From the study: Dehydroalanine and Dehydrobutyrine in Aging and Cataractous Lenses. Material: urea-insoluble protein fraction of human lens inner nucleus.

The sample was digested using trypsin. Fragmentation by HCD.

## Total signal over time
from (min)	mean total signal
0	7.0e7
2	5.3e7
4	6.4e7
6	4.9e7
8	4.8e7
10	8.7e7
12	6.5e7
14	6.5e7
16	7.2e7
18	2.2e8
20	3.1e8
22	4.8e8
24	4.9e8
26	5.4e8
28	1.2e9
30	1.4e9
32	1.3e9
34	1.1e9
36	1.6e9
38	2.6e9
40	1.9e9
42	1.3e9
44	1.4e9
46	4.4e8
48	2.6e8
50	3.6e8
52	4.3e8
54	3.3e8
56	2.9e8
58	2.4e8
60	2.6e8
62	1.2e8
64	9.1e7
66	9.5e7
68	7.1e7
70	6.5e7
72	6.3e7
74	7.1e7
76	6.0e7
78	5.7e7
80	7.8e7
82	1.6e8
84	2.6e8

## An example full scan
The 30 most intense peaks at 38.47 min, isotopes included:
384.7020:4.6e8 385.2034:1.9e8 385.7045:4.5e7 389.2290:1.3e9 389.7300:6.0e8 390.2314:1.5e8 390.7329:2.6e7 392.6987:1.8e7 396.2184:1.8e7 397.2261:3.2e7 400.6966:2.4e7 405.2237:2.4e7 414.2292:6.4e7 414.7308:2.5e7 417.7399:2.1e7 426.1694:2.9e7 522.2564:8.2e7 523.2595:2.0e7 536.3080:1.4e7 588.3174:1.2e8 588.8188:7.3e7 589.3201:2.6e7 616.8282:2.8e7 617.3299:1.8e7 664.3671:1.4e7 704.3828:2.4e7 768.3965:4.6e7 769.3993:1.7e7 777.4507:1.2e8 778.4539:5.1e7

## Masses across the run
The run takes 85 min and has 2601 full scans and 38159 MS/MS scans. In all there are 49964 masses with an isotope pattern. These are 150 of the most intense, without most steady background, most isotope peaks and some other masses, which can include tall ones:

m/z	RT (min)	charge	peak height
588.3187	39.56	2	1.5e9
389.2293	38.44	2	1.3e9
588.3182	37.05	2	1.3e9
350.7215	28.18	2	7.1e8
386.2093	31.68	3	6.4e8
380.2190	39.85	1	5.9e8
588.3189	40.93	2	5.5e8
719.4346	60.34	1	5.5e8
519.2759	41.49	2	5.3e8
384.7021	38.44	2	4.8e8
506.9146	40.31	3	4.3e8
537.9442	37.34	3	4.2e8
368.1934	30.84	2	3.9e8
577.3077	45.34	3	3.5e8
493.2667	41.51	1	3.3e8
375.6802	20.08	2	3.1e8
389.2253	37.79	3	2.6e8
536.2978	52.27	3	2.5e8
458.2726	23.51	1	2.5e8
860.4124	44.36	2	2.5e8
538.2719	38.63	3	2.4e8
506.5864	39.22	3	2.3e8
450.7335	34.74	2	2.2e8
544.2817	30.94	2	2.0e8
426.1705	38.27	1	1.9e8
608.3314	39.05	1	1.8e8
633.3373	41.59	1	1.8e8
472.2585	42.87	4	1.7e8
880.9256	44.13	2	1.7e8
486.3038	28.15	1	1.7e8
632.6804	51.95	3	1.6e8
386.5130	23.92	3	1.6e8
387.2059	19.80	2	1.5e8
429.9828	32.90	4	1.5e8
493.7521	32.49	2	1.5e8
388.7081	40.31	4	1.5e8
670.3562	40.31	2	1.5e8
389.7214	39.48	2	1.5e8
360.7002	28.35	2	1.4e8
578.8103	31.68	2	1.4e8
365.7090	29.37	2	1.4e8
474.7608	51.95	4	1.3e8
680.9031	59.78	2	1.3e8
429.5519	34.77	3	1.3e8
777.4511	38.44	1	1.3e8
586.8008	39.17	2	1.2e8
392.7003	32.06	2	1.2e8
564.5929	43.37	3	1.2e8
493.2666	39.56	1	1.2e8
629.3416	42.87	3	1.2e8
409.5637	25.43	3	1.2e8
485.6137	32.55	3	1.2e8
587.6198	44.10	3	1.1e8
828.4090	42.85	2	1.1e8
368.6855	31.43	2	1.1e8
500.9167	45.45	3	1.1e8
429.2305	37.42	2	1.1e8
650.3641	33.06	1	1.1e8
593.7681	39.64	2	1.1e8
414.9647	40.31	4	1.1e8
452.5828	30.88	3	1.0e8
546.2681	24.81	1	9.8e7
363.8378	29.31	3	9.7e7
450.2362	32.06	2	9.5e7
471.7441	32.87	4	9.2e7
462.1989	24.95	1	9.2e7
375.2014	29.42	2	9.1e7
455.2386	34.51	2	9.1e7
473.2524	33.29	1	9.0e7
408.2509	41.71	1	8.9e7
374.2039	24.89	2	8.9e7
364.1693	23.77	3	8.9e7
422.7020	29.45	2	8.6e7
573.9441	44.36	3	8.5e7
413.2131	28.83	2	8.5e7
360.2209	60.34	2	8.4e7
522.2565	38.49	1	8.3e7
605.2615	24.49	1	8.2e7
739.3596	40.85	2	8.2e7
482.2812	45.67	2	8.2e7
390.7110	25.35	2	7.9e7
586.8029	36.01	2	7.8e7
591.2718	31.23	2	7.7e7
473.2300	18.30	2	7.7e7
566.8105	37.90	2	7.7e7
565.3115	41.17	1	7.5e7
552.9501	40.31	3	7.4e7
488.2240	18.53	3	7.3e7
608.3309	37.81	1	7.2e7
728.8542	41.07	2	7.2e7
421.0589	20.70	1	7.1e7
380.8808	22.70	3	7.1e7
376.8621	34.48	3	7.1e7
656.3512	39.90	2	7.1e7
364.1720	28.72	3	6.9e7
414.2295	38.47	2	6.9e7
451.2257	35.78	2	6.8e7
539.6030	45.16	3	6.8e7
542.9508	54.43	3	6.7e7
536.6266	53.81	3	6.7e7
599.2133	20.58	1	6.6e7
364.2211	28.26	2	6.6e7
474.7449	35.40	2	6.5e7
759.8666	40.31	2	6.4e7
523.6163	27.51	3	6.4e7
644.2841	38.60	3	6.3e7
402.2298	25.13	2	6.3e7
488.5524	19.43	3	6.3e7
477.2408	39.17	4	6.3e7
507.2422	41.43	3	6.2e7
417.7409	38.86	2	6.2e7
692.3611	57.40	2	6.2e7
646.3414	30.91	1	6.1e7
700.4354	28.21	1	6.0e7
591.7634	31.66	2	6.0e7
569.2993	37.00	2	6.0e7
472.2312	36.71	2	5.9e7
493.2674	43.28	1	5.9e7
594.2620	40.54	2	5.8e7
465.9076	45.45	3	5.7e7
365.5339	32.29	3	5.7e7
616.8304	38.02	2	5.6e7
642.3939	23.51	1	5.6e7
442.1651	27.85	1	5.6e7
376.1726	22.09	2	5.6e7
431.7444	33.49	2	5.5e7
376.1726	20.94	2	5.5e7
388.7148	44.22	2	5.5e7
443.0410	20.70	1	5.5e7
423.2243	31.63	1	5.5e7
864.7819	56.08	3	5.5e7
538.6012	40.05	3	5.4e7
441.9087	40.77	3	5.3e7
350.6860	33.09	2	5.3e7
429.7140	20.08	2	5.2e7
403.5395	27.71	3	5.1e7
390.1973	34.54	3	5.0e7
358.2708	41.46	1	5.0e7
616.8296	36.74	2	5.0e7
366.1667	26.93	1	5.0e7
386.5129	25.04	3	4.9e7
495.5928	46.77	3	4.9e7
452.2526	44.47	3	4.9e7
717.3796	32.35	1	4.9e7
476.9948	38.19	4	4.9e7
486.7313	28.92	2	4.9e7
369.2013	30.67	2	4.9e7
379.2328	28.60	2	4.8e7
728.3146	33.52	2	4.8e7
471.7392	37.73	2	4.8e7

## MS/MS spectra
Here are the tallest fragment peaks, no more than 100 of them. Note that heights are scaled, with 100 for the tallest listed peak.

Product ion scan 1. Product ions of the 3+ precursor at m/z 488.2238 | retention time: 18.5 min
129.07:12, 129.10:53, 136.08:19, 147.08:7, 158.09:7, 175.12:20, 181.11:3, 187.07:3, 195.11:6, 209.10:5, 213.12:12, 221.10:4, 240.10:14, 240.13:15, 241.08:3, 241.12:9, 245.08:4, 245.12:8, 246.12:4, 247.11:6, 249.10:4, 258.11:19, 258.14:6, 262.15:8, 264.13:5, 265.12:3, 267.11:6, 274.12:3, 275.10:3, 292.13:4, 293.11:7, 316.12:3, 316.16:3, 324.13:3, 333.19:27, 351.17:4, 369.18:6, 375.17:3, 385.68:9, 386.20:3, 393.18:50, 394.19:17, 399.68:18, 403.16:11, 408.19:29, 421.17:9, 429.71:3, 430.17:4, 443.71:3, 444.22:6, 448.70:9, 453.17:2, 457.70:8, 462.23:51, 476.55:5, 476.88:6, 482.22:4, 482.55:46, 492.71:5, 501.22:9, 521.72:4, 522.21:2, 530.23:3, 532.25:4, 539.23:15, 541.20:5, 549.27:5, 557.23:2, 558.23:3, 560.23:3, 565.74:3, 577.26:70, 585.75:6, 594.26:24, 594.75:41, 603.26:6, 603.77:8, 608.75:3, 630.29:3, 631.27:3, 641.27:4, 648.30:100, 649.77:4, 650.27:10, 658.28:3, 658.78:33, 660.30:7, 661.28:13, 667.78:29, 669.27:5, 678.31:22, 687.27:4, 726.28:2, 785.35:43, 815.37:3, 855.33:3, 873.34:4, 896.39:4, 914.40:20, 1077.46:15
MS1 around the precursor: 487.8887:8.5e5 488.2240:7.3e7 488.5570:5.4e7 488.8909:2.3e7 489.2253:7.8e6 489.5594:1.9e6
Top candidate: KEQYEHADEASR
Est. probability: 0.99
Source protein: Filensin (BFSP1, Q12934)
Peak labels: Imm-Y at 136.08, y1-NH3 at 158.09, y1 at 175.12, int. HA-CO at 181.11, int. AD at 187.07, int. HA at 209.10, int. EQ-H2O at 240.10, b2-H2O at 240.13, b2-NH3 at 241.12, int. DE at 245.08, y2-NH3 at 245.12, int. EH-H2O at 249.10, int. EQ at 258.11, b2 at 258.14, y2 at 262.15, int. QY-CO at 264.13, int. YE-CO at 265.12, int. EH at 267.11, int. YE-H2O at 275.10, int. QY at 292.13, int. YE at 293.11, int. ADE at 316.12, y3-NH3 at 316.16, int. HAD at 324.13, y3 at 333.19, b3-NH3 at 369.18, b3 at 386.20, y7(2+) at 393.18, b6-NH3(2+) at 399.68, int. EQY-H2O at 403.16, b6(2+) at 408.19, int. EQY at 421.17, int. YEH at 430.17, b7(2+) at 443.71, y4-H2O at 444.22, y8-H2O(2+) at 448.70, int. EHAD at 453.17, y8(2+) at 457.70, y4 at 462.23, parent-H2O(3+) at 482.22, parent-NH3(3+) at 482.55, b8-NH3(2+) at 492.71, b8(2+) at 501.22, y9-H2O(2+) at 530.23, y9(2+) at 539.23, b4 at 549.27, b9-NH3(2+) at 557.23, int. QYEH at 558.23, y5-NH3 at 560.23, b9(2+) at 565.74, y5 at 577.26, y10-H2O(2+) at 594.26, y10-NH3(2+) at 594.75, y10(2+) at 603.26, y10(2+) iso1 at 603.77, y6-H2O at 630.29, y6-NH3 at 631.27, y6 at 648.30, y11-H2O(2+) at 658.78, b5-H2O at 660.30, b5-NH3 at 661.28, y11(2+) at 667.78, b5 at 678.31, y7 at 785.35, b6 at 815.37, y8-H2O at 896.39, y8 at 914.40, y9 at 1077.46

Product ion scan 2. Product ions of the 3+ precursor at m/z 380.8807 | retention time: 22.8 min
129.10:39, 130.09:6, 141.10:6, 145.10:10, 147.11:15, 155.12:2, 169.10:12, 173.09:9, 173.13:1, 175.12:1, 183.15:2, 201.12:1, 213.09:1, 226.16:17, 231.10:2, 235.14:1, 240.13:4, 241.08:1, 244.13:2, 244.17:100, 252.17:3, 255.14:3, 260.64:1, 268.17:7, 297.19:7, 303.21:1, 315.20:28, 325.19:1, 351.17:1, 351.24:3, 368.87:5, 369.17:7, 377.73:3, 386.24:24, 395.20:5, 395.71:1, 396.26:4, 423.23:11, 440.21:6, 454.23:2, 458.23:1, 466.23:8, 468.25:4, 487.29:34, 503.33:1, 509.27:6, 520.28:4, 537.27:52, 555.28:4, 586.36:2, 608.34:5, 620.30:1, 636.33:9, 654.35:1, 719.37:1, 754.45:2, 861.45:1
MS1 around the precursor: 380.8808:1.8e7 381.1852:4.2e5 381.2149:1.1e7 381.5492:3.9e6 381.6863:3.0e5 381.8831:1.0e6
Top candidate: EEKPAVTAAPK
Est. probability: 0.99
Source protein: Alpha-crystallin B chain (CRYAB, P02511)
Peak labels: y1-H2O at 129.10, y1-NH3 at 130.09, int. PA-CO at 141.10, int. TA-CO at 145.10, y1 at 147.11, int. PA at 169.10, int. TA at 173.09, int. VT-CO at 173.13, int. VT at 201.12, y2-H2O at 226.16, a2 at 231.10, y5-H2O(2+) at 235.14, int. AAP at 240.13, b2-H2O at 241.08, y2 at 244.17, int. PAV at 268.17, y3-H2O at 297.19, y3 at 315.20, y8(2+) at 377.73, y4 at 386.24, int. KPAV at 396.26, b4-H2O at 466.23, y5 at 487.29, b5-H2O at 537.27, b5 at 555.28, y6 at 586.36, b6-H2O at 636.33, b6 at 654.35, y8 at 754.45

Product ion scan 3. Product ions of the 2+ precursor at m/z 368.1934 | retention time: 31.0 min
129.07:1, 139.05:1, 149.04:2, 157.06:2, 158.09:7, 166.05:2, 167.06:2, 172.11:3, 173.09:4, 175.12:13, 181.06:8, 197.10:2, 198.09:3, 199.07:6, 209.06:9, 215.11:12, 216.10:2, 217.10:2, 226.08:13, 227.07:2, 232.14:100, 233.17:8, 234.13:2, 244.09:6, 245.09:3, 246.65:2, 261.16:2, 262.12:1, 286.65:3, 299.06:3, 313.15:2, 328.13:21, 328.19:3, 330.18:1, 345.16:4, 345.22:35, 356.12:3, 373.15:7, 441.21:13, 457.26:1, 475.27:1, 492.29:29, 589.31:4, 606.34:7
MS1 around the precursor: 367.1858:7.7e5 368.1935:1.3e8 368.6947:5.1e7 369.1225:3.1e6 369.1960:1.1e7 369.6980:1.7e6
Top candidate: GADFIGR
Est. probability: 0.98
Source protein: Adhesion G protein-coupled receptor L2 (ADGRL2, O95490)
Peak labels: b2 at 129.07, y1-NH3 at 158.09, y1 at 175.12, y2-NH3 at 215.11, a3 at 216.10, b3-H2O at 226.08, y2 at 232.14, int. FI-CO at 233.17, b3 at 244.09, y4(2+) at 246.65, int. FI at 261.16, y3 at 345.22, b4-H2O at 373.15, y4-NH3 at 475.27, y4 at 492.29, y5-H2O at 589.31

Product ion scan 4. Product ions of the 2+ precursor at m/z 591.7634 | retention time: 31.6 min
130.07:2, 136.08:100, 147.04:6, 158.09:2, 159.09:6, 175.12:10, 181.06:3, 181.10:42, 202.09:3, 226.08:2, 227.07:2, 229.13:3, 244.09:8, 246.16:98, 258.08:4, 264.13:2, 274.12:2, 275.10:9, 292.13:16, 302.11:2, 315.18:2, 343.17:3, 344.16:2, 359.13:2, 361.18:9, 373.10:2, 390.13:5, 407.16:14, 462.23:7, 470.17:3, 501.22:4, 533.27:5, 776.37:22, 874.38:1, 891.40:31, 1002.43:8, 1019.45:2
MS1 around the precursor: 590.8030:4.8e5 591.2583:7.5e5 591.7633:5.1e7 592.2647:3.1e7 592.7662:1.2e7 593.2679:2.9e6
Top candidate: YQDWGATN[Deamidated]AR
Est. probability: 0.99
Source protein: Gamma-crystallin D (CRYGD, P07320)
Peak labels: Imm-Y at 136.08, y1-NH3 at 158.09, Imm-W at 159.09, y1 at 175.12, y2-NH3 at 229.13, int. QD at 244.09, y2 at 246.16, a2 at 264.13, b2-H2O at 274.12, b2-NH3 at 275.10, b2 at 292.13, int. DW at 302.11, y3-H2O at 343.17, y3-NH3 at 344.16, int. DWG at 359.13, y3 at 361.18, b3-NH3 at 390.13, b3 at 407.16, y4 at 462.23, y9-H2O(2+) at 501.22, y5 at 533.27, y7 at 776.37, y8 at 891.40, y9-NH3 at 1002.43, y9 at 1019.45

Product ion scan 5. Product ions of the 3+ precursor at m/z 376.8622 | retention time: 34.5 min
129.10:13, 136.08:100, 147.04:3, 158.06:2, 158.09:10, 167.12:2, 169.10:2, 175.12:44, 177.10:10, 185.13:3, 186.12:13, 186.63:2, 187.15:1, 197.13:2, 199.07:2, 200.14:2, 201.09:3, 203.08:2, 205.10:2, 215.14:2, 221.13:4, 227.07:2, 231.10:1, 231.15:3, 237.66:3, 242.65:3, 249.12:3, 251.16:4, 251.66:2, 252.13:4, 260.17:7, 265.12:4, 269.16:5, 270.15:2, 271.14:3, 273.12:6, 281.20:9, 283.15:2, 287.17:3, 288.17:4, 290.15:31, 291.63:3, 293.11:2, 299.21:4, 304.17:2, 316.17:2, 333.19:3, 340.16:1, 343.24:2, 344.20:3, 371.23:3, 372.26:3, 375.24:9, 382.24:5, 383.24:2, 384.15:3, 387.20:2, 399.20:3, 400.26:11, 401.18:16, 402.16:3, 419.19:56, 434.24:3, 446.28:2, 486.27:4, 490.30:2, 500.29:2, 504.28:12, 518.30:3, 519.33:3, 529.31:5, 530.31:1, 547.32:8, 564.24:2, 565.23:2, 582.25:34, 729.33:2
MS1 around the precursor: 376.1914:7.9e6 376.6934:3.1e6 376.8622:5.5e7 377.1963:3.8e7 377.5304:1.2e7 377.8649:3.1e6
Top candidate: GKITFYEDR
Est. probability: 0.99
Source protein: Gamma-crystallin C (CRYGC, P07315) (or a close relative)
Peak labels: Imm-Y at 136.08, y1-NH3 at 158.09, b2-NH3 at 169.10, y1 at 175.12, b2 at 186.12, int. IT-CO at 187.15, int. IT-H2O at 197.13, y3-H2O(2+) at 201.09, int. IT at 215.14, int. TF-CO at 221.13, int. TF at 249.12, int. YE-CO at 265.12, y2-NH3 at 273.12, b3-H2O at 281.20, y2 at 290.15, y4(2+) at 291.63, int. YE at 293.11, b3 at 299.21, int. KIT at 343.24, a4 at 372.26, b4-H2O at 382.24, b4 at 400.26, y3-H2O at 401.18, y3-NH3 at 402.16, y3 at 419.19, int. KITF at 490.30, a5 at 519.33, b5-H2O at 529.31, b5 at 547.32, y4-H2O at 564.24, y4 at 582.25

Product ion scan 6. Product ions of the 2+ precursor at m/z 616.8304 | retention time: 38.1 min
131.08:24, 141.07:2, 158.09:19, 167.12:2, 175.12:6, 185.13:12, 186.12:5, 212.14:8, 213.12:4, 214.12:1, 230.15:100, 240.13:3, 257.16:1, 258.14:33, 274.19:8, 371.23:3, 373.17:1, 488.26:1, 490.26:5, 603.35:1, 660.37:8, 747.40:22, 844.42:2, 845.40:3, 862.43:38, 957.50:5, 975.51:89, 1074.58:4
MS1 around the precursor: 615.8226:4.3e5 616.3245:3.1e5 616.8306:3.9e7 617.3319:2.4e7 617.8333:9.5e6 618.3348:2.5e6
Top candidate: [Carbamidomethyl]-TVLDSGISEVR
Est. probability: 0.70
Source protein: Alpha-crystallin A chain (CRYAA, P02489), if the peptide is right
Peak labels: a1 at 131.08, y1-NH3 at 158.09, y1 at 175.12, a2 at 230.15, b2-H2O at 240.13, y2-NH3 at 257.16, b2 at 258.14, y2 at 274.19, b3 at 371.23, int. LDSG at 373.17, y9(2+) at 488.26, y4 at 490.26, y5 at 603.35, y6 at 660.37, y7 at 747.40, y8-H2O at 844.42, y8-NH3 at 845.40, y8 at 862.43, y9-H2O at 957.50, y9 at 975.51, y10 at 1074.58

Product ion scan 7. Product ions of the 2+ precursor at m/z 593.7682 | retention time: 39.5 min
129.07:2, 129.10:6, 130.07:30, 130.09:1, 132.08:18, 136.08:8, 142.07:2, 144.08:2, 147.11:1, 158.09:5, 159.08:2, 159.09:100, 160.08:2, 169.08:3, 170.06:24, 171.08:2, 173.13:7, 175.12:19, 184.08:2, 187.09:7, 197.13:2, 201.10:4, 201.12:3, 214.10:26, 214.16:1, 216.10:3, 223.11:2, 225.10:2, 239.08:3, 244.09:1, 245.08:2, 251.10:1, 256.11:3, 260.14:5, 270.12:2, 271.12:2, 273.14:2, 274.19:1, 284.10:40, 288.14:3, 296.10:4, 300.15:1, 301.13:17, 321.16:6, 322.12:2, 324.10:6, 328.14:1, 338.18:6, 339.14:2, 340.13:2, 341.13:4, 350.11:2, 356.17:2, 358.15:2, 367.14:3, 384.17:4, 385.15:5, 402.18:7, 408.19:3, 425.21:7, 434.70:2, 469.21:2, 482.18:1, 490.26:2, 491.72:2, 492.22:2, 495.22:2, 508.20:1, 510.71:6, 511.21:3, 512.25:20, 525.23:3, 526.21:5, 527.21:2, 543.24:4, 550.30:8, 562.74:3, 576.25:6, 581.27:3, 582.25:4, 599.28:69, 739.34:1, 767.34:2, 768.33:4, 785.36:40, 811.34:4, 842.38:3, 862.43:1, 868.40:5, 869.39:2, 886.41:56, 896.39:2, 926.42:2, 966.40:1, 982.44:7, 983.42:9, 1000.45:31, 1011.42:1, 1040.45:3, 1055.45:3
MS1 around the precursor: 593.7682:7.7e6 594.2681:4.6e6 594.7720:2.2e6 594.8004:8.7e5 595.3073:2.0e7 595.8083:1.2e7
Top candidate: WNTWSSSYR
Est. probability: 0.99
Source protein: Beta-crystallin B1 (CRYBB1, P53674)
Peak labels: Imm-Y at 136.08, y1-NH3 at 158.09, Imm-W at 159.09, y1 at 175.12, int. NT at 216.10, int. SY-CO at 223.11, int. SY at 251.10, int. TW-CO at 260.14, int. TW-H2O at 270.12, a2 at 273.14, b2-NH3 at 284.10, int. TW at 288.14, b2 at 301.13, y2-NH3 at 321.16, y2 at 338.18, b3-H2O at 384.17, b3-NH3 at 385.15, b3 at 402.18, y3-NH3 at 408.19, y3 at 425.21, y7-H2O(2+) at 434.70, y8-H2O(2+) at 491.72, y8-NH3(2+) at 492.22, y4-NH3 at 495.22, y4 at 512.25, y5-H2O at 581.27, y5-NH3 at 582.25, y5 at 599.28, y6-H2O at 767.34, y6-NH3 at 768.33, y6 at 785.36, y7-H2O at 868.40, y7-NH3 at 869.39, y7 at 886.41, y8-H2O at 982.44, y8-NH3 at 983.42, y8 at 1000.45

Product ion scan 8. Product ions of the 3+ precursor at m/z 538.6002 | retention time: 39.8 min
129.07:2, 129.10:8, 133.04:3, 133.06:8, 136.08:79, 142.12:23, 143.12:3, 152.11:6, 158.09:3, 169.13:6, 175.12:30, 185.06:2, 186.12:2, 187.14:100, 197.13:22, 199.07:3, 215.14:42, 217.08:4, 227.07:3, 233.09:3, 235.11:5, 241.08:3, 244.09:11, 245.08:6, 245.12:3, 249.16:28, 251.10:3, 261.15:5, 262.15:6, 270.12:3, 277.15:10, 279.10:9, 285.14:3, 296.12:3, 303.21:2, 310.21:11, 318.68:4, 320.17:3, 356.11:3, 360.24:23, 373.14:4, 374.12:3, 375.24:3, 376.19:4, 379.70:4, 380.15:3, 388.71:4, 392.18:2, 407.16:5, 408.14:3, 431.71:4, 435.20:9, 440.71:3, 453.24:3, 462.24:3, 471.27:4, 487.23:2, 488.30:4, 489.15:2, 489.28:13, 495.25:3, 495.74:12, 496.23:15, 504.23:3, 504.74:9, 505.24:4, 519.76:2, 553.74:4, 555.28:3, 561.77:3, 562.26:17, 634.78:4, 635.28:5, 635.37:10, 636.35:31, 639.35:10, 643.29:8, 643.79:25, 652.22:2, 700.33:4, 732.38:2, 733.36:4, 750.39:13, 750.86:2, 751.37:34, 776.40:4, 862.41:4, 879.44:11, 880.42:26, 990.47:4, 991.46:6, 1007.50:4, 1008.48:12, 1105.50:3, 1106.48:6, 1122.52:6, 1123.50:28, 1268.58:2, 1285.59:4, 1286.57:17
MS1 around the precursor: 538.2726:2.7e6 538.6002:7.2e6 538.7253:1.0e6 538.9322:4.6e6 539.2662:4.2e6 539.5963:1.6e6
Top candidate: ITIYDQEN[Deamidated]FQ[Deamidated]GKR
Est. probability: 0.98
Source protein: Beta-crystallin A3 (CRYBA1, P05813)
Peak labels: Imm-Y at 136.08, y1-NH3 at 158.09, y1 at 175.12, int. GK at 186.12, a2 at 187.14, b2-H2O at 197.13, b2 at 215.14, int. EN[Deamidated]-CO at 217.08, int. EN[Deamidated]-H2O at 227.07, int. DQ at 244.09, int. EN[Deamidated] at 245.08, int. IY-CO at 249.16, int. YD-CO at 251.10, int. IY at 277.15, int. YD at 279.10, y2 at 303.21, b3-H2O at 310.21, y5(2+) at 318.68, y3 at 360.24, int. DQE at 373.14, y6(2+) at 376.19, int. IYD at 392.18, int. YDQ at 407.16, y7-H2O(2+) at 431.71, y7(2+) at 440.71, y4-H2O at 471.27, y4 at 489.28, y8-H2O(2+) at 495.74, y8-NH3(2+) at 496.23, y8(2+) at 504.74, y9-NH3(2+) at 553.74, y9(2+) at 562.26, y10-H2O(2+) at 634.78, y10-NH3(2+) at 635.28, y5 at 636.35, y10(2+) at 643.79, y11(2+) at 700.33, y6 at 751.37, y7-H2O at 862.41, y7 at 880.42, y8-H2O at 990.47, y8-NH3 at 991.46, y8 at 1008.48, y9-H2O at 1105.50, y9-NH3 at 1106.48, y9 at 1123.50, y10 at 1286.57

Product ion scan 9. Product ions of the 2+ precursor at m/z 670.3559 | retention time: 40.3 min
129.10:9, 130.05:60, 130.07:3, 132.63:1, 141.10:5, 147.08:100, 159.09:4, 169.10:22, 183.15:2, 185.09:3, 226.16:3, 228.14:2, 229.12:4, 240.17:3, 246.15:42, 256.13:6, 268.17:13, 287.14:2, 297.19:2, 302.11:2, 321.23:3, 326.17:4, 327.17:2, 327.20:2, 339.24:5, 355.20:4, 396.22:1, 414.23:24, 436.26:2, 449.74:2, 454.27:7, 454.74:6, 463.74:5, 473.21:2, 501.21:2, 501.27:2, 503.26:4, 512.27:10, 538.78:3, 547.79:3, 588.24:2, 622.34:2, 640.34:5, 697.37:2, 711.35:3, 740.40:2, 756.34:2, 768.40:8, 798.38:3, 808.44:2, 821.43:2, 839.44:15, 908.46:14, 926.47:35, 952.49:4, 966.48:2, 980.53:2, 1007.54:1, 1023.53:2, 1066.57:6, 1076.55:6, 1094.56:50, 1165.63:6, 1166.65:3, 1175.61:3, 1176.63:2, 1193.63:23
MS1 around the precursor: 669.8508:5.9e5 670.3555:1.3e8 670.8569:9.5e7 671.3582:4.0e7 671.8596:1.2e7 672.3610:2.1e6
Top candidate: KPIDWGAASPAVQ
Est. probability: 0.99
Source protein: Gamma-crystallin S (CRYGS, P22914)
Peak labels: y1-NH3 at 130.05, int. PA-CO at 141.10, y1 at 147.08, Imm-W at 159.09, int. PA at 169.10, int. SP at 185.09, b2 at 226.16, y2-H2O at 228.14, y2-NH3 at 229.12, y2 at 246.15, int. ASP at 256.13, int. PAV at 268.17, int. GAAS at 287.14, int. DW at 302.11, b3-H2O at 321.23, int. PID at 326.17, int. AASP at 327.17, b3 at 339.24, int. SPAV at 355.20, y4-H2O at 396.22, y4 at 414.23, b4-H2O at 436.26, b4 at 454.27, b9-H2O(2+) at 454.74, b9(2+) at 463.74, y5 at 501.27, b10-H2O(2+) at 503.26, b10(2+) at 512.27, b11-H2O(2+) at 538.78, b11(2+) at 547.79, b5-H2O at 622.34, b5 at 640.34, b6 at 697.37, b7 at 768.40, b8-H2O at 821.43, b8 at 839.44, b9-H2O at 908.46, b9 at 926.47, b10 at 1023.53, a11 at 1066.57, b11-H2O at 1076.55, b11 at 1094.56, b12-H2O at 1175.61, b12 at 1193.63

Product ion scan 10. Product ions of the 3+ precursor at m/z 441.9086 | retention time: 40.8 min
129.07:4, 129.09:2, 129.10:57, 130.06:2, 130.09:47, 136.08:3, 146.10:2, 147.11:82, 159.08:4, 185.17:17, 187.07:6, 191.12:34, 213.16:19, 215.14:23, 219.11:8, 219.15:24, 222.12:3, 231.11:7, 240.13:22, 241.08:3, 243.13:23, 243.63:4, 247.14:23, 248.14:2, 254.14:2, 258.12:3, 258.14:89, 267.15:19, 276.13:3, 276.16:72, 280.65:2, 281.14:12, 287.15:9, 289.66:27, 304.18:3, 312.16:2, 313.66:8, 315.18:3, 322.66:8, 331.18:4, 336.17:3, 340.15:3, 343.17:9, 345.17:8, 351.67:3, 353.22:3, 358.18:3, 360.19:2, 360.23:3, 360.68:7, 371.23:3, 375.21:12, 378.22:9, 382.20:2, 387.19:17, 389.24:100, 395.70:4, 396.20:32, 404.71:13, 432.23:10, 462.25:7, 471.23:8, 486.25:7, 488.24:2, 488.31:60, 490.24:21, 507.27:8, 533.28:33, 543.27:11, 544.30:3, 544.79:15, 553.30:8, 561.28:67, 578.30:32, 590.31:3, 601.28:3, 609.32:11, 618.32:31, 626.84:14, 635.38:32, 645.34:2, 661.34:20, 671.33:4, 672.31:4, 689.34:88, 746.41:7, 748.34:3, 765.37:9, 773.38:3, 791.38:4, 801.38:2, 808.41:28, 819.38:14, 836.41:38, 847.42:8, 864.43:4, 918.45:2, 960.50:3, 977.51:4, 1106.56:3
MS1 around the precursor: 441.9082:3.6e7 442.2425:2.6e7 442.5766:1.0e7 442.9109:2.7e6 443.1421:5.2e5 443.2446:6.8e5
Top candidate: AFRGEQFVLEK
Est. probability: 0.99
Source protein: Beta-crystallin B3 (CRYBB3, P26998)
Peak labels: y1-H2O at 129.10, y1-NH3 at 130.09, y1 at 147.11, int. GE-CO at 159.08, int. VL-CO at 185.17, int. GE at 187.07, a2 at 191.12, int. VL at 213.16, int. LE-CO at 215.14, b2 at 219.11, int. FV-CO at 219.15, int. LE at 243.13, int. FV at 247.14, y2-H2O at 258.14, y2 at 276.16, b5(2+) at 281.14, int. FR at 304.18, b6-H2O(2+) at 336.17, int. RGE at 343.17, b6(2+) at 345.17, int. FVL at 360.23, y3-H2O at 371.23, b3 at 375.21, y3 at 389.24, b4 at 432.23, int. RGEQ at 471.23, y4 at 488.31, int. FRGE at 490.24, a5 at 533.28, b5-H2O at 543.27, y9-H2O(2+) at 544.30, y9-NH3(2+) at 544.79, y9(2+) at 553.30, b5 at 561.28, y10-NH3(2+) at 618.32, y10(2+) at 626.84, y5 at 635.38, a6 at 661.34, b6-H2O at 671.33, b6-NH3 at 672.31, b6 at 689.34, y6-NH3 at 746.41, a7 at 808.41, b7-NH3 at 819.38, b7 at 836.41, b8-NH3 at 918.45

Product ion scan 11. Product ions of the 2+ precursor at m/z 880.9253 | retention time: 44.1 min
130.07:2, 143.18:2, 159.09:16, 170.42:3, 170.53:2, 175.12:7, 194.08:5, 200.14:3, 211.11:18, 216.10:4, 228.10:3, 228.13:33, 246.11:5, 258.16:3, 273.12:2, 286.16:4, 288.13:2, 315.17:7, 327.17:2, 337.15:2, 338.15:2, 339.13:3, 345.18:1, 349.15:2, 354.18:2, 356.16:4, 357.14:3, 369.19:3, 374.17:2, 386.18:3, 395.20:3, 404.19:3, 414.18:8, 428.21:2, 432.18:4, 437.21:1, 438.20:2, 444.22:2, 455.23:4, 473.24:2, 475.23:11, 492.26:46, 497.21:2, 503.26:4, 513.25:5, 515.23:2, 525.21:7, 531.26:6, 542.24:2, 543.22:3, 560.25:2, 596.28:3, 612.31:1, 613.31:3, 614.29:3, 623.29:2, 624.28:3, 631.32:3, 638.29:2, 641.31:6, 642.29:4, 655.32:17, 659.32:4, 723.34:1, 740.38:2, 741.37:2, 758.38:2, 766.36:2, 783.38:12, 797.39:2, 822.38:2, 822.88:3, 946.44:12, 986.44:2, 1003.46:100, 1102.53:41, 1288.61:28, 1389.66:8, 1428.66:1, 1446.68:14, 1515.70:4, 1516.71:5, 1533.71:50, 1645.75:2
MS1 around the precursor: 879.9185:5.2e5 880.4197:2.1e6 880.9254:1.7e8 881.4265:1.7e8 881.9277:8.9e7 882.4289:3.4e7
Top candidate: VQSGTWVGYQYPGYR
Est. probability: 0.99
Source protein: Beta-crystallin B2 (CRYBB2, P43320)
Peak labels: Imm-W at 159.09, y1 at 175.12, a2 at 200.14, b2-NH3 at 211.11, int. QS at 216.10, b2 at 228.13, int. SGT at 246.11, int. WV-CO at 258.16, int. QSG at 273.12, int. WV at 286.16, int. TW at 288.13, b3 at 315.17, int. GYQ at 349.15, b4-H2O at 354.18, int. QSGT at 374.17, y3 at 395.20, int. GTWV at 444.22, b5-H2O at 455.23, b5 at 473.24, y4-NH3 at 475.23, y4 at 492.26, a6 at 631.32, y5-NH3 at 638.29, b6-H2O at 641.31, b6-NH3 at 642.29, y5 at 655.32, b6 at 659.32, b7-H2O at 740.38, b7 at 758.38, y6-NH3 at 766.36, y6 at 783.38, y14-H2O(2+) at 822.38, y14-NH3(2+) at 822.88, y7 at 946.44, y8-NH3 at 986.44, y8 at 1003.46, y9 at 1102.53, y10 at 1288.61, y11 at 1389.66, y12-H2O at 1428.66, y12 at 1446.68, y13-H2O at 1515.70, y13-H2O iso1 at 1516.71, y13 at 1533.71

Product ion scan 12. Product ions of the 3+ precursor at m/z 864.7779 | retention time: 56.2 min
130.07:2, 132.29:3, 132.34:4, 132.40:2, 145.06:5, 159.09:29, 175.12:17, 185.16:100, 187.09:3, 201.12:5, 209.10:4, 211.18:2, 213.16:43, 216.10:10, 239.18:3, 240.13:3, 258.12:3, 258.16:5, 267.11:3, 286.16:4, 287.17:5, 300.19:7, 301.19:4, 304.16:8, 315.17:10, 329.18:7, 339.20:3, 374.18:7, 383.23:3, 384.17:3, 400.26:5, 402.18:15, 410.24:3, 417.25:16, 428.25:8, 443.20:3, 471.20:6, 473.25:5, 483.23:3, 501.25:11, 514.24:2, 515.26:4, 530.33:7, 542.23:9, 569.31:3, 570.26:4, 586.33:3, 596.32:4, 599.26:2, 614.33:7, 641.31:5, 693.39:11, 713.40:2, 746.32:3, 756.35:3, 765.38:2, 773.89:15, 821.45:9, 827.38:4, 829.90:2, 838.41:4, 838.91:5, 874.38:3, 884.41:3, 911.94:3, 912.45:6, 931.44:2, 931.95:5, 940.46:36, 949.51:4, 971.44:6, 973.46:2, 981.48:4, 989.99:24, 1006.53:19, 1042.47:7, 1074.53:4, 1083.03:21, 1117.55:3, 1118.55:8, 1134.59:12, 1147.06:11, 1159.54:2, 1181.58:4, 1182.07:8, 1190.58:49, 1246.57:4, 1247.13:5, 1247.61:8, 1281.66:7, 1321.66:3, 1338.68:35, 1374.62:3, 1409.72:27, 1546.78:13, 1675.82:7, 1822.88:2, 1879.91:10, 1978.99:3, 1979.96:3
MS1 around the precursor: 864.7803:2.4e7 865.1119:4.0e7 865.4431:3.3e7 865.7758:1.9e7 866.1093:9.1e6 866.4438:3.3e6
Top candidate: VLSGAWVGFEHAGFQGQQYILER
Est. probability: 0.99
Source protein: Beta-crystallin A4 (CRYBA4, P53673)
Peak labels: int. SG at 145.06, Imm-W at 159.09, y1 at 175.12, a2 at 185.16, int. LS at 201.12, int. HA at 209.10, b2 at 213.16, int. SGA at 216.10, int. AW at 258.12, int. EH at 267.11, int. WV at 286.16, b3 at 300.19, y2 at 304.16, int. LSGA at 329.18, b4-H2O at 339.20, a5 at 400.26, int. SGAW at 402.18, b5-H2O at 410.24, y3 at 417.25, b5 at 428.25, y4 at 530.33, a6 at 586.33, b6-H2O at 596.32, b6 at 614.33, y5 at 693.39, b7 at 713.40, y13-NH3(2+) at 765.38, y13(2+) at 773.89, y6 at 821.45, y14-NH3(2+) at 829.90, y14(2+) at 838.41, y14(2+) iso1 at 838.91, y15(2+) at 911.94, y15(2+) iso1 at 912.45, y16-NH3(2+) at 931.95, y16(2+) at 940.46, y7 at 949.51, y17-NH3(2+) at 981.48, y17(2+) at 989.99, y8 at 1006.53, y18-NH3(2+) at 1074.53, y18(2+) at 1083.03, y9-NH3 at 1117.55, y19(2+) at 1118.55, y9 at 1134.59, y20(2+) at 1147.06, y21-H2O(2+) at 1181.58, y21-NH3(2+) at 1182.07, y21(2+) at 1190.58, y22(2+) at 1247.13, y10 at 1281.66, y11-NH3 at 1321.66, y11 at 1338.68, y12 at 1409.72, y13 at 1546.78, y14 at 1675.82, y15 at 1822.88, y16 at 1879.91, y17 at 1978.99

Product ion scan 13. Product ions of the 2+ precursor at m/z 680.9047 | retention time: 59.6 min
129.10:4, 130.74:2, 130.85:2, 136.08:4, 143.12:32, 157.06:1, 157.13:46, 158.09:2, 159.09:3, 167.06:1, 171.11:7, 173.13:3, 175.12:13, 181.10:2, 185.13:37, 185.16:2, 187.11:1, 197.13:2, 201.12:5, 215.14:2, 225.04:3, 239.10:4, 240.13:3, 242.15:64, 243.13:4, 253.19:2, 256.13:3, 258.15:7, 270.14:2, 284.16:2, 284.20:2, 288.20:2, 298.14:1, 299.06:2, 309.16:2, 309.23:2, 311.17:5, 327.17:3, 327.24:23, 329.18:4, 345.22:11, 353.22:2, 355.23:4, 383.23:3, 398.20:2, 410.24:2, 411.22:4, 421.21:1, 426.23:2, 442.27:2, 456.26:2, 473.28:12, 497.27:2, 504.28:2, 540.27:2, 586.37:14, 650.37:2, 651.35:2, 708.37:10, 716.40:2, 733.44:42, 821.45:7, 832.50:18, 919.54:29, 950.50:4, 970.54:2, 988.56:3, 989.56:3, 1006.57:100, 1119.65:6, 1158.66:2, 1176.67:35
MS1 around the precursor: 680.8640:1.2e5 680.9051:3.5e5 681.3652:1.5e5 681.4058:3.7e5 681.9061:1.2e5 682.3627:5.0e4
Top candidate: ALGISSVFLQGLR
Est. probability: 0.99
Source protein: Phakinin (BFSP2, Q13515)
Peak labels: int. LG-CO at 143.12, a2 at 157.13, y1-NH3 at 158.09, int. LG at 171.11, int. IS-CO at 173.13, y1 at 175.12, b2 at 185.13, int. SV at 187.11, int. IS at 201.12, int. GIS-H2O at 240.13, b3 at 242.15, int. GIS at 258.15, int. LGI at 284.20, y2 at 288.20, a4 at 327.24, y3 at 345.22, b4 at 355.23, int. SSVF at 421.21, b5 at 442.27, y4-NH3 at 456.26, y4 at 473.28, y5 at 586.37, y6-NH3 at 716.40, y6 at 733.44, y7 at 832.50, y8 at 919.54, y9-H2O at 988.56, y9-H2O iso1 at 989.56, y9 at 1006.57, y10 at 1119.65, y11-H2O at 1158.66, y11 at 1176.67

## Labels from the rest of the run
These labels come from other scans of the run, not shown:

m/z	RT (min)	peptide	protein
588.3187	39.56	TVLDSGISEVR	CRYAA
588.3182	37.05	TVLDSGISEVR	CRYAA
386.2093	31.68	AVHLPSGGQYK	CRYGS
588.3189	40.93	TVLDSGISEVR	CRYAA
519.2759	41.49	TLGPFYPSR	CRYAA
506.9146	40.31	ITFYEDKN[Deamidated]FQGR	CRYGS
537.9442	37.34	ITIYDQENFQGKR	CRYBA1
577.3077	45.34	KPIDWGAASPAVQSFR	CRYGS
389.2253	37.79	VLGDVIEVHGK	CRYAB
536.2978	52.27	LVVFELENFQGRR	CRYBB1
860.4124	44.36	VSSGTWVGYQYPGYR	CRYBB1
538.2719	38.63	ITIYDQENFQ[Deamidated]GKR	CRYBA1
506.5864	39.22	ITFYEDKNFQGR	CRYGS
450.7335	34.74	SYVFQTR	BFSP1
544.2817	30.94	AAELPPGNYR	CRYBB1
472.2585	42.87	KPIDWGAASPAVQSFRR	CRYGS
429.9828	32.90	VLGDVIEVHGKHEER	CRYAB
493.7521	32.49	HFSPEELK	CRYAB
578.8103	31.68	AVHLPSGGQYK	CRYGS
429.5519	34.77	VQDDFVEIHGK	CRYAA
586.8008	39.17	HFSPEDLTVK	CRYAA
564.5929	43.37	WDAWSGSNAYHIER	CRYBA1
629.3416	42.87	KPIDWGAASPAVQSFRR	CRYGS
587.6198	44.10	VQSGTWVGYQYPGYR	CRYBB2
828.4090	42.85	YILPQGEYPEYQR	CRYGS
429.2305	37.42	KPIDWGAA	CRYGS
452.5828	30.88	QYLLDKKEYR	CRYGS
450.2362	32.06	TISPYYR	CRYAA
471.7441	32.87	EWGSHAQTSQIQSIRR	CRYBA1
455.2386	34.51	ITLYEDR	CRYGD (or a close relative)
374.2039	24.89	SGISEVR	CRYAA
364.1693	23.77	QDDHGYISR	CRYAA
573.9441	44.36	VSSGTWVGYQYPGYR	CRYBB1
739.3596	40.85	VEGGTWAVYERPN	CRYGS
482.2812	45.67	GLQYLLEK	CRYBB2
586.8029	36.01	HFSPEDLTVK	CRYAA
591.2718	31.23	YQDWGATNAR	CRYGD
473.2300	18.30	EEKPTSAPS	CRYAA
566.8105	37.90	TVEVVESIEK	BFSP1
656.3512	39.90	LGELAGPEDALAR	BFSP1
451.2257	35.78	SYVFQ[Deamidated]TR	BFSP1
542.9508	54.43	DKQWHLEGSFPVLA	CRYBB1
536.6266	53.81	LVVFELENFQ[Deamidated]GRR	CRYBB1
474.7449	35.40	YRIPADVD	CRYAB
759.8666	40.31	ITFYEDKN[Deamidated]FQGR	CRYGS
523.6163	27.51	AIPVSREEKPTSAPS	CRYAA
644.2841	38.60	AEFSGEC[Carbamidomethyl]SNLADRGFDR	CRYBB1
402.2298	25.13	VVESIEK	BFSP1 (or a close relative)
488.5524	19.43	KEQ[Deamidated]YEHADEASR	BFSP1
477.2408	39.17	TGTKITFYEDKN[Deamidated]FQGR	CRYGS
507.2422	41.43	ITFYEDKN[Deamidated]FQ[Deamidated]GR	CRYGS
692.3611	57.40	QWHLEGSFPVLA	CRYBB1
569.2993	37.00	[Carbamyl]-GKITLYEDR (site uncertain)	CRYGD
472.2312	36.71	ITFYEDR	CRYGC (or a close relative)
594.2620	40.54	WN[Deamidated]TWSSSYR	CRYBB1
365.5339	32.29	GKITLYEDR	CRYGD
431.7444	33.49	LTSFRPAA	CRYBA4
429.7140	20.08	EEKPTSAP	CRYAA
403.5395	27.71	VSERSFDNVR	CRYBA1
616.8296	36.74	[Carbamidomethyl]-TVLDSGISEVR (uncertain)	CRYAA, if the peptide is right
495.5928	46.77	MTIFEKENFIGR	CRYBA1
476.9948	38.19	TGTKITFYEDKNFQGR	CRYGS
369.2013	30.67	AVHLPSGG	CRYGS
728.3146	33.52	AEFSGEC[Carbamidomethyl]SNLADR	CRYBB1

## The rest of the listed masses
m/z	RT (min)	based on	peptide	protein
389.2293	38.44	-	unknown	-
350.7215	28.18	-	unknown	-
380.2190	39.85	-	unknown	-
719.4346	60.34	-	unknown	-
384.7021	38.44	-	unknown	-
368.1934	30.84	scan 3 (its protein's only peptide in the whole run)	GADFIGR	ADGRL2 (rests on one peptide)
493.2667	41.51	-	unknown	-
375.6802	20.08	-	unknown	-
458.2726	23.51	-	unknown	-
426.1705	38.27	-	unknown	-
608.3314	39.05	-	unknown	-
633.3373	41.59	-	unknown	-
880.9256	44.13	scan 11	VQSGTWVGYQYPGYR	CRYBB2
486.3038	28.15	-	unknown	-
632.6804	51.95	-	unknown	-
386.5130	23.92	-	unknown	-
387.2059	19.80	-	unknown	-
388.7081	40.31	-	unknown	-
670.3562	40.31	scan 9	KPIDWGAASPAVQ	CRYGS
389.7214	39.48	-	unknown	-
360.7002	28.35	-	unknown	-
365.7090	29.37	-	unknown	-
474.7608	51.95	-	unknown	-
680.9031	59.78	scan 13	ALGISSVFLQGLR	BFSP2
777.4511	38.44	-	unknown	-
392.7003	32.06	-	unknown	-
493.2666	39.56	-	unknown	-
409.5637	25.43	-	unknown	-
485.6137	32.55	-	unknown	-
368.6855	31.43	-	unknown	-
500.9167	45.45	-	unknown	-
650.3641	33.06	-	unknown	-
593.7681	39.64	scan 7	WNTWSSSYR	CRYBB1
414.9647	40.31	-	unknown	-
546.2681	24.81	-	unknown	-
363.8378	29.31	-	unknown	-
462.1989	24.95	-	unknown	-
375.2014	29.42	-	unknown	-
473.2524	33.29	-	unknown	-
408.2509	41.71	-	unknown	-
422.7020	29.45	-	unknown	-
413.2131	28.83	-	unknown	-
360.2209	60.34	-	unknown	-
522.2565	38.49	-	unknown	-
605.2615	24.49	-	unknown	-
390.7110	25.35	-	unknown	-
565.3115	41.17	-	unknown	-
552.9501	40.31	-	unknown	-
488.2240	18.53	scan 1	KEQYEHADEASR	BFSP1
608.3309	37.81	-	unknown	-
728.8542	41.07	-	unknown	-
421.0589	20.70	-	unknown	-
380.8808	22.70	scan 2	EEKPAVTAAPK	CRYAB
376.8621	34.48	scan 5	GKITFYEDR	CRYGC (or a close relative)
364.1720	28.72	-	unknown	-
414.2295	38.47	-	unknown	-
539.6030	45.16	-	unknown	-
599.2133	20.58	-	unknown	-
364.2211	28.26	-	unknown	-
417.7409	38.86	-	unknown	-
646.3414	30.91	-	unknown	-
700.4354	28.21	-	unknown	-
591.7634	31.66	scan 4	YQDWGATN[Deamidated]AR	CRYGD
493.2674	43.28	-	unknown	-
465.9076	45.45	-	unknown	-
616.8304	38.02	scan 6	[Carbamidomethyl]-TVLDSGISEVR (uncertain)	CRYAA, if the peptide is right
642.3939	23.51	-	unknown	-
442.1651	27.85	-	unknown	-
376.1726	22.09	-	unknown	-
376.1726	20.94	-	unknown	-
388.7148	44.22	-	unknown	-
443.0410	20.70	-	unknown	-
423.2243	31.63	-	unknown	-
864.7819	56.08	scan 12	VLSGAWVGFEHAGFQGQQYILER	CRYBA4
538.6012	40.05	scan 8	ITIYDQEN[Deamidated]FQ[Deamidated]GKR	CRYBA1
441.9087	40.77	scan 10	AFRGEQFVLEK	CRYBB3
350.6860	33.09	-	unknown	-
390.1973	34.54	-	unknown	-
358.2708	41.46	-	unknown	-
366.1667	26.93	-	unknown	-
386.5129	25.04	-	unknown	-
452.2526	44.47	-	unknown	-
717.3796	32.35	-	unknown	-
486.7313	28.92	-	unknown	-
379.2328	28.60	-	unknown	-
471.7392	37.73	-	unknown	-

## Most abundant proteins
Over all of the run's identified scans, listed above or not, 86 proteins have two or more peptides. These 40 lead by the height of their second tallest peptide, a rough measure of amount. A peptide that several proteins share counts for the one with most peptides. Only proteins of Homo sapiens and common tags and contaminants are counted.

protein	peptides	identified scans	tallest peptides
Alpha-crystallin A chain (CRYAA, P02489)	106	831	1.5e9 5.3e8 2.0e8
Gamma-crystallin S (CRYGS, P22914)	75	618	6.4e8 4.3e8 3.5e8
Beta-crystallin A3 (CRYBA1, P05813)	64	294	4.2e8 3.3e8 1.5e8
Alpha-crystallin B chain (CRYAB, P02511)	85	455	2.6e8 2.6e8 1.5e8
Beta-crystallin B1 (CRYBB1, P53674)	116	606	2.5e8 2.5e8 2.0e8
Beta-crystallin B2 (CRYBB2, P43320)	49	233	1.7e8 8.2e7 2.8e7
Filensin (BFSP1, Q12934)	66	280	2.2e8 7.7e7 7.3e7
Gamma-crystallin D (CRYGD, P07320)	34	141	9.1e7 7.7e7 6.0e7
Gamma-crystallin C (CRYGC, P07315)	35	131	7.1e7 5.9e7 3.5e7
Beta-crystallin A4 (CRYBA4, P53673)	70	245	5.5e7 5.5e7 4.6e7
Beta-crystallin B3 (CRYBB3, P26998)	20	67	5.3e7 4.1e7 9.9e6
Phakinin (BFSP2, Q13515)	38	130	1.3e8 2.8e7 2.5e7
Aldehyde dehydrogenase 1A1 (ALDH1A1, P00352)	32	75	3.9e7 1.9e7 9.8e6
Actin, cytoplasmic 2 (ACTG1, P63261) (or a close relative)	22	36	3.5e7 1.7e7 9.5e6
Phosphoglycerate kinase 1 (PGK1, P00558)	20	31	1.6e7 1.6e7 9.4e6
Bisphosphoglycerate mutase (BPGM, P07738)	6	11	2.6e7 1.5e7 5.5e6
Betaine--homocysteine S-methyltransferase 1 (BHMT, Q93088)	11	15	1.2e7 1.1e7 1.1e7
Ubiquitin carboxyl-terminal hydrolase isozyme L1 (UCHL1, P09936)	6	11	3.5e7 1.1e7 8.8e6
Parkinson disease protein 7 (PARK7, Q99497)	15	19	3.1e7 1.0e7 3.0e6
Fatty acid-binding protein 5 (FABP5, Q01469)	12	25	4.4e7 9.7e6 9.5e6
Fructose-bisphosphate aldolase A (ALDOA, P04075)	9	12	1.6e7 8.4e6 2.1e6
Gamma-crystallin B (CRYGB, P07316)	7	13	1.5e7 7.7e6 6.9e6
Trypsin (P00761, Sus scrofa), a common contaminant	5	10	6.1e7 7.7e6 1.2e6
Rab GDP dissociation inhibitor alpha (GDI1, P31150) (or a close relative)	5	12	9.4e6 6.3e6 5.2e5
Spectrin alpha chain, non-erythrocytic 1 (SPTAN1, Q13813)	18	24	7.8e6 6.0e6 5.1e6
Glyceraldehyde-3-phosphate dehydrogenase (GAPDH, P04406)	13	48	1.6e7 5.8e6 3.6e6
Glutathione synthetase (GSS, P48637)	13	24	1.2e7 5.3e6 4.6e6
Carbonyl reductase [NADPH] 1 (CBR1, P16152)	14	24	9.3e6 5.2e6 3.5e6
Phosphatidylethanolamine-binding protein 1 (PEBP1, P30086)	2	2	8.5e6 4.5e6
Lengsin (LGSN, Q5TDP6)	7	13	9.4e6 4.2e6 3.6e6
Beta-crystallin A2 (CRYBA2, P53672)	3	7	4.3e6 4.1e6 7.4e5
14-3-3 protein zeta/delta (YWHAZ, P63104)	7	10	4.5e6 3.7e6 7.2e5
Transketolase (TKT, P29401)	15	19	6.8e6 2.9e6 2.6e6
Sorbitol dehydrogenase (SORD, Q00796)	3	4	4.5e6 2.5e6 1.2e5
Serpin B6 (SERPINB6, P35237)	8	10	2.6e6 2.3e6 1.7e6
14-3-3 protein gamma (YWHAG, P61981)	4	5	6.7e6 2.2e6 1.2e6
Alpha-enolase (ENO1, P06733)	3	4	3.1e6 2.2e6 2.4e5
Spectrin beta chain, non-erythrocytic 1 (SPTBN1, Q01082)	8	8	3.1e6 2.1e6 1.6e6
Ubiquitin-ribosomal protein eL40 fusion protein (UBA52, P62987) (or a close relative)	5	16	2.9e6 1.8e6 1.5e6
Phosphoglycerate mutase 1 (PGAM1, P18669)	3	13	3.7e6 1.7e6 1.4e6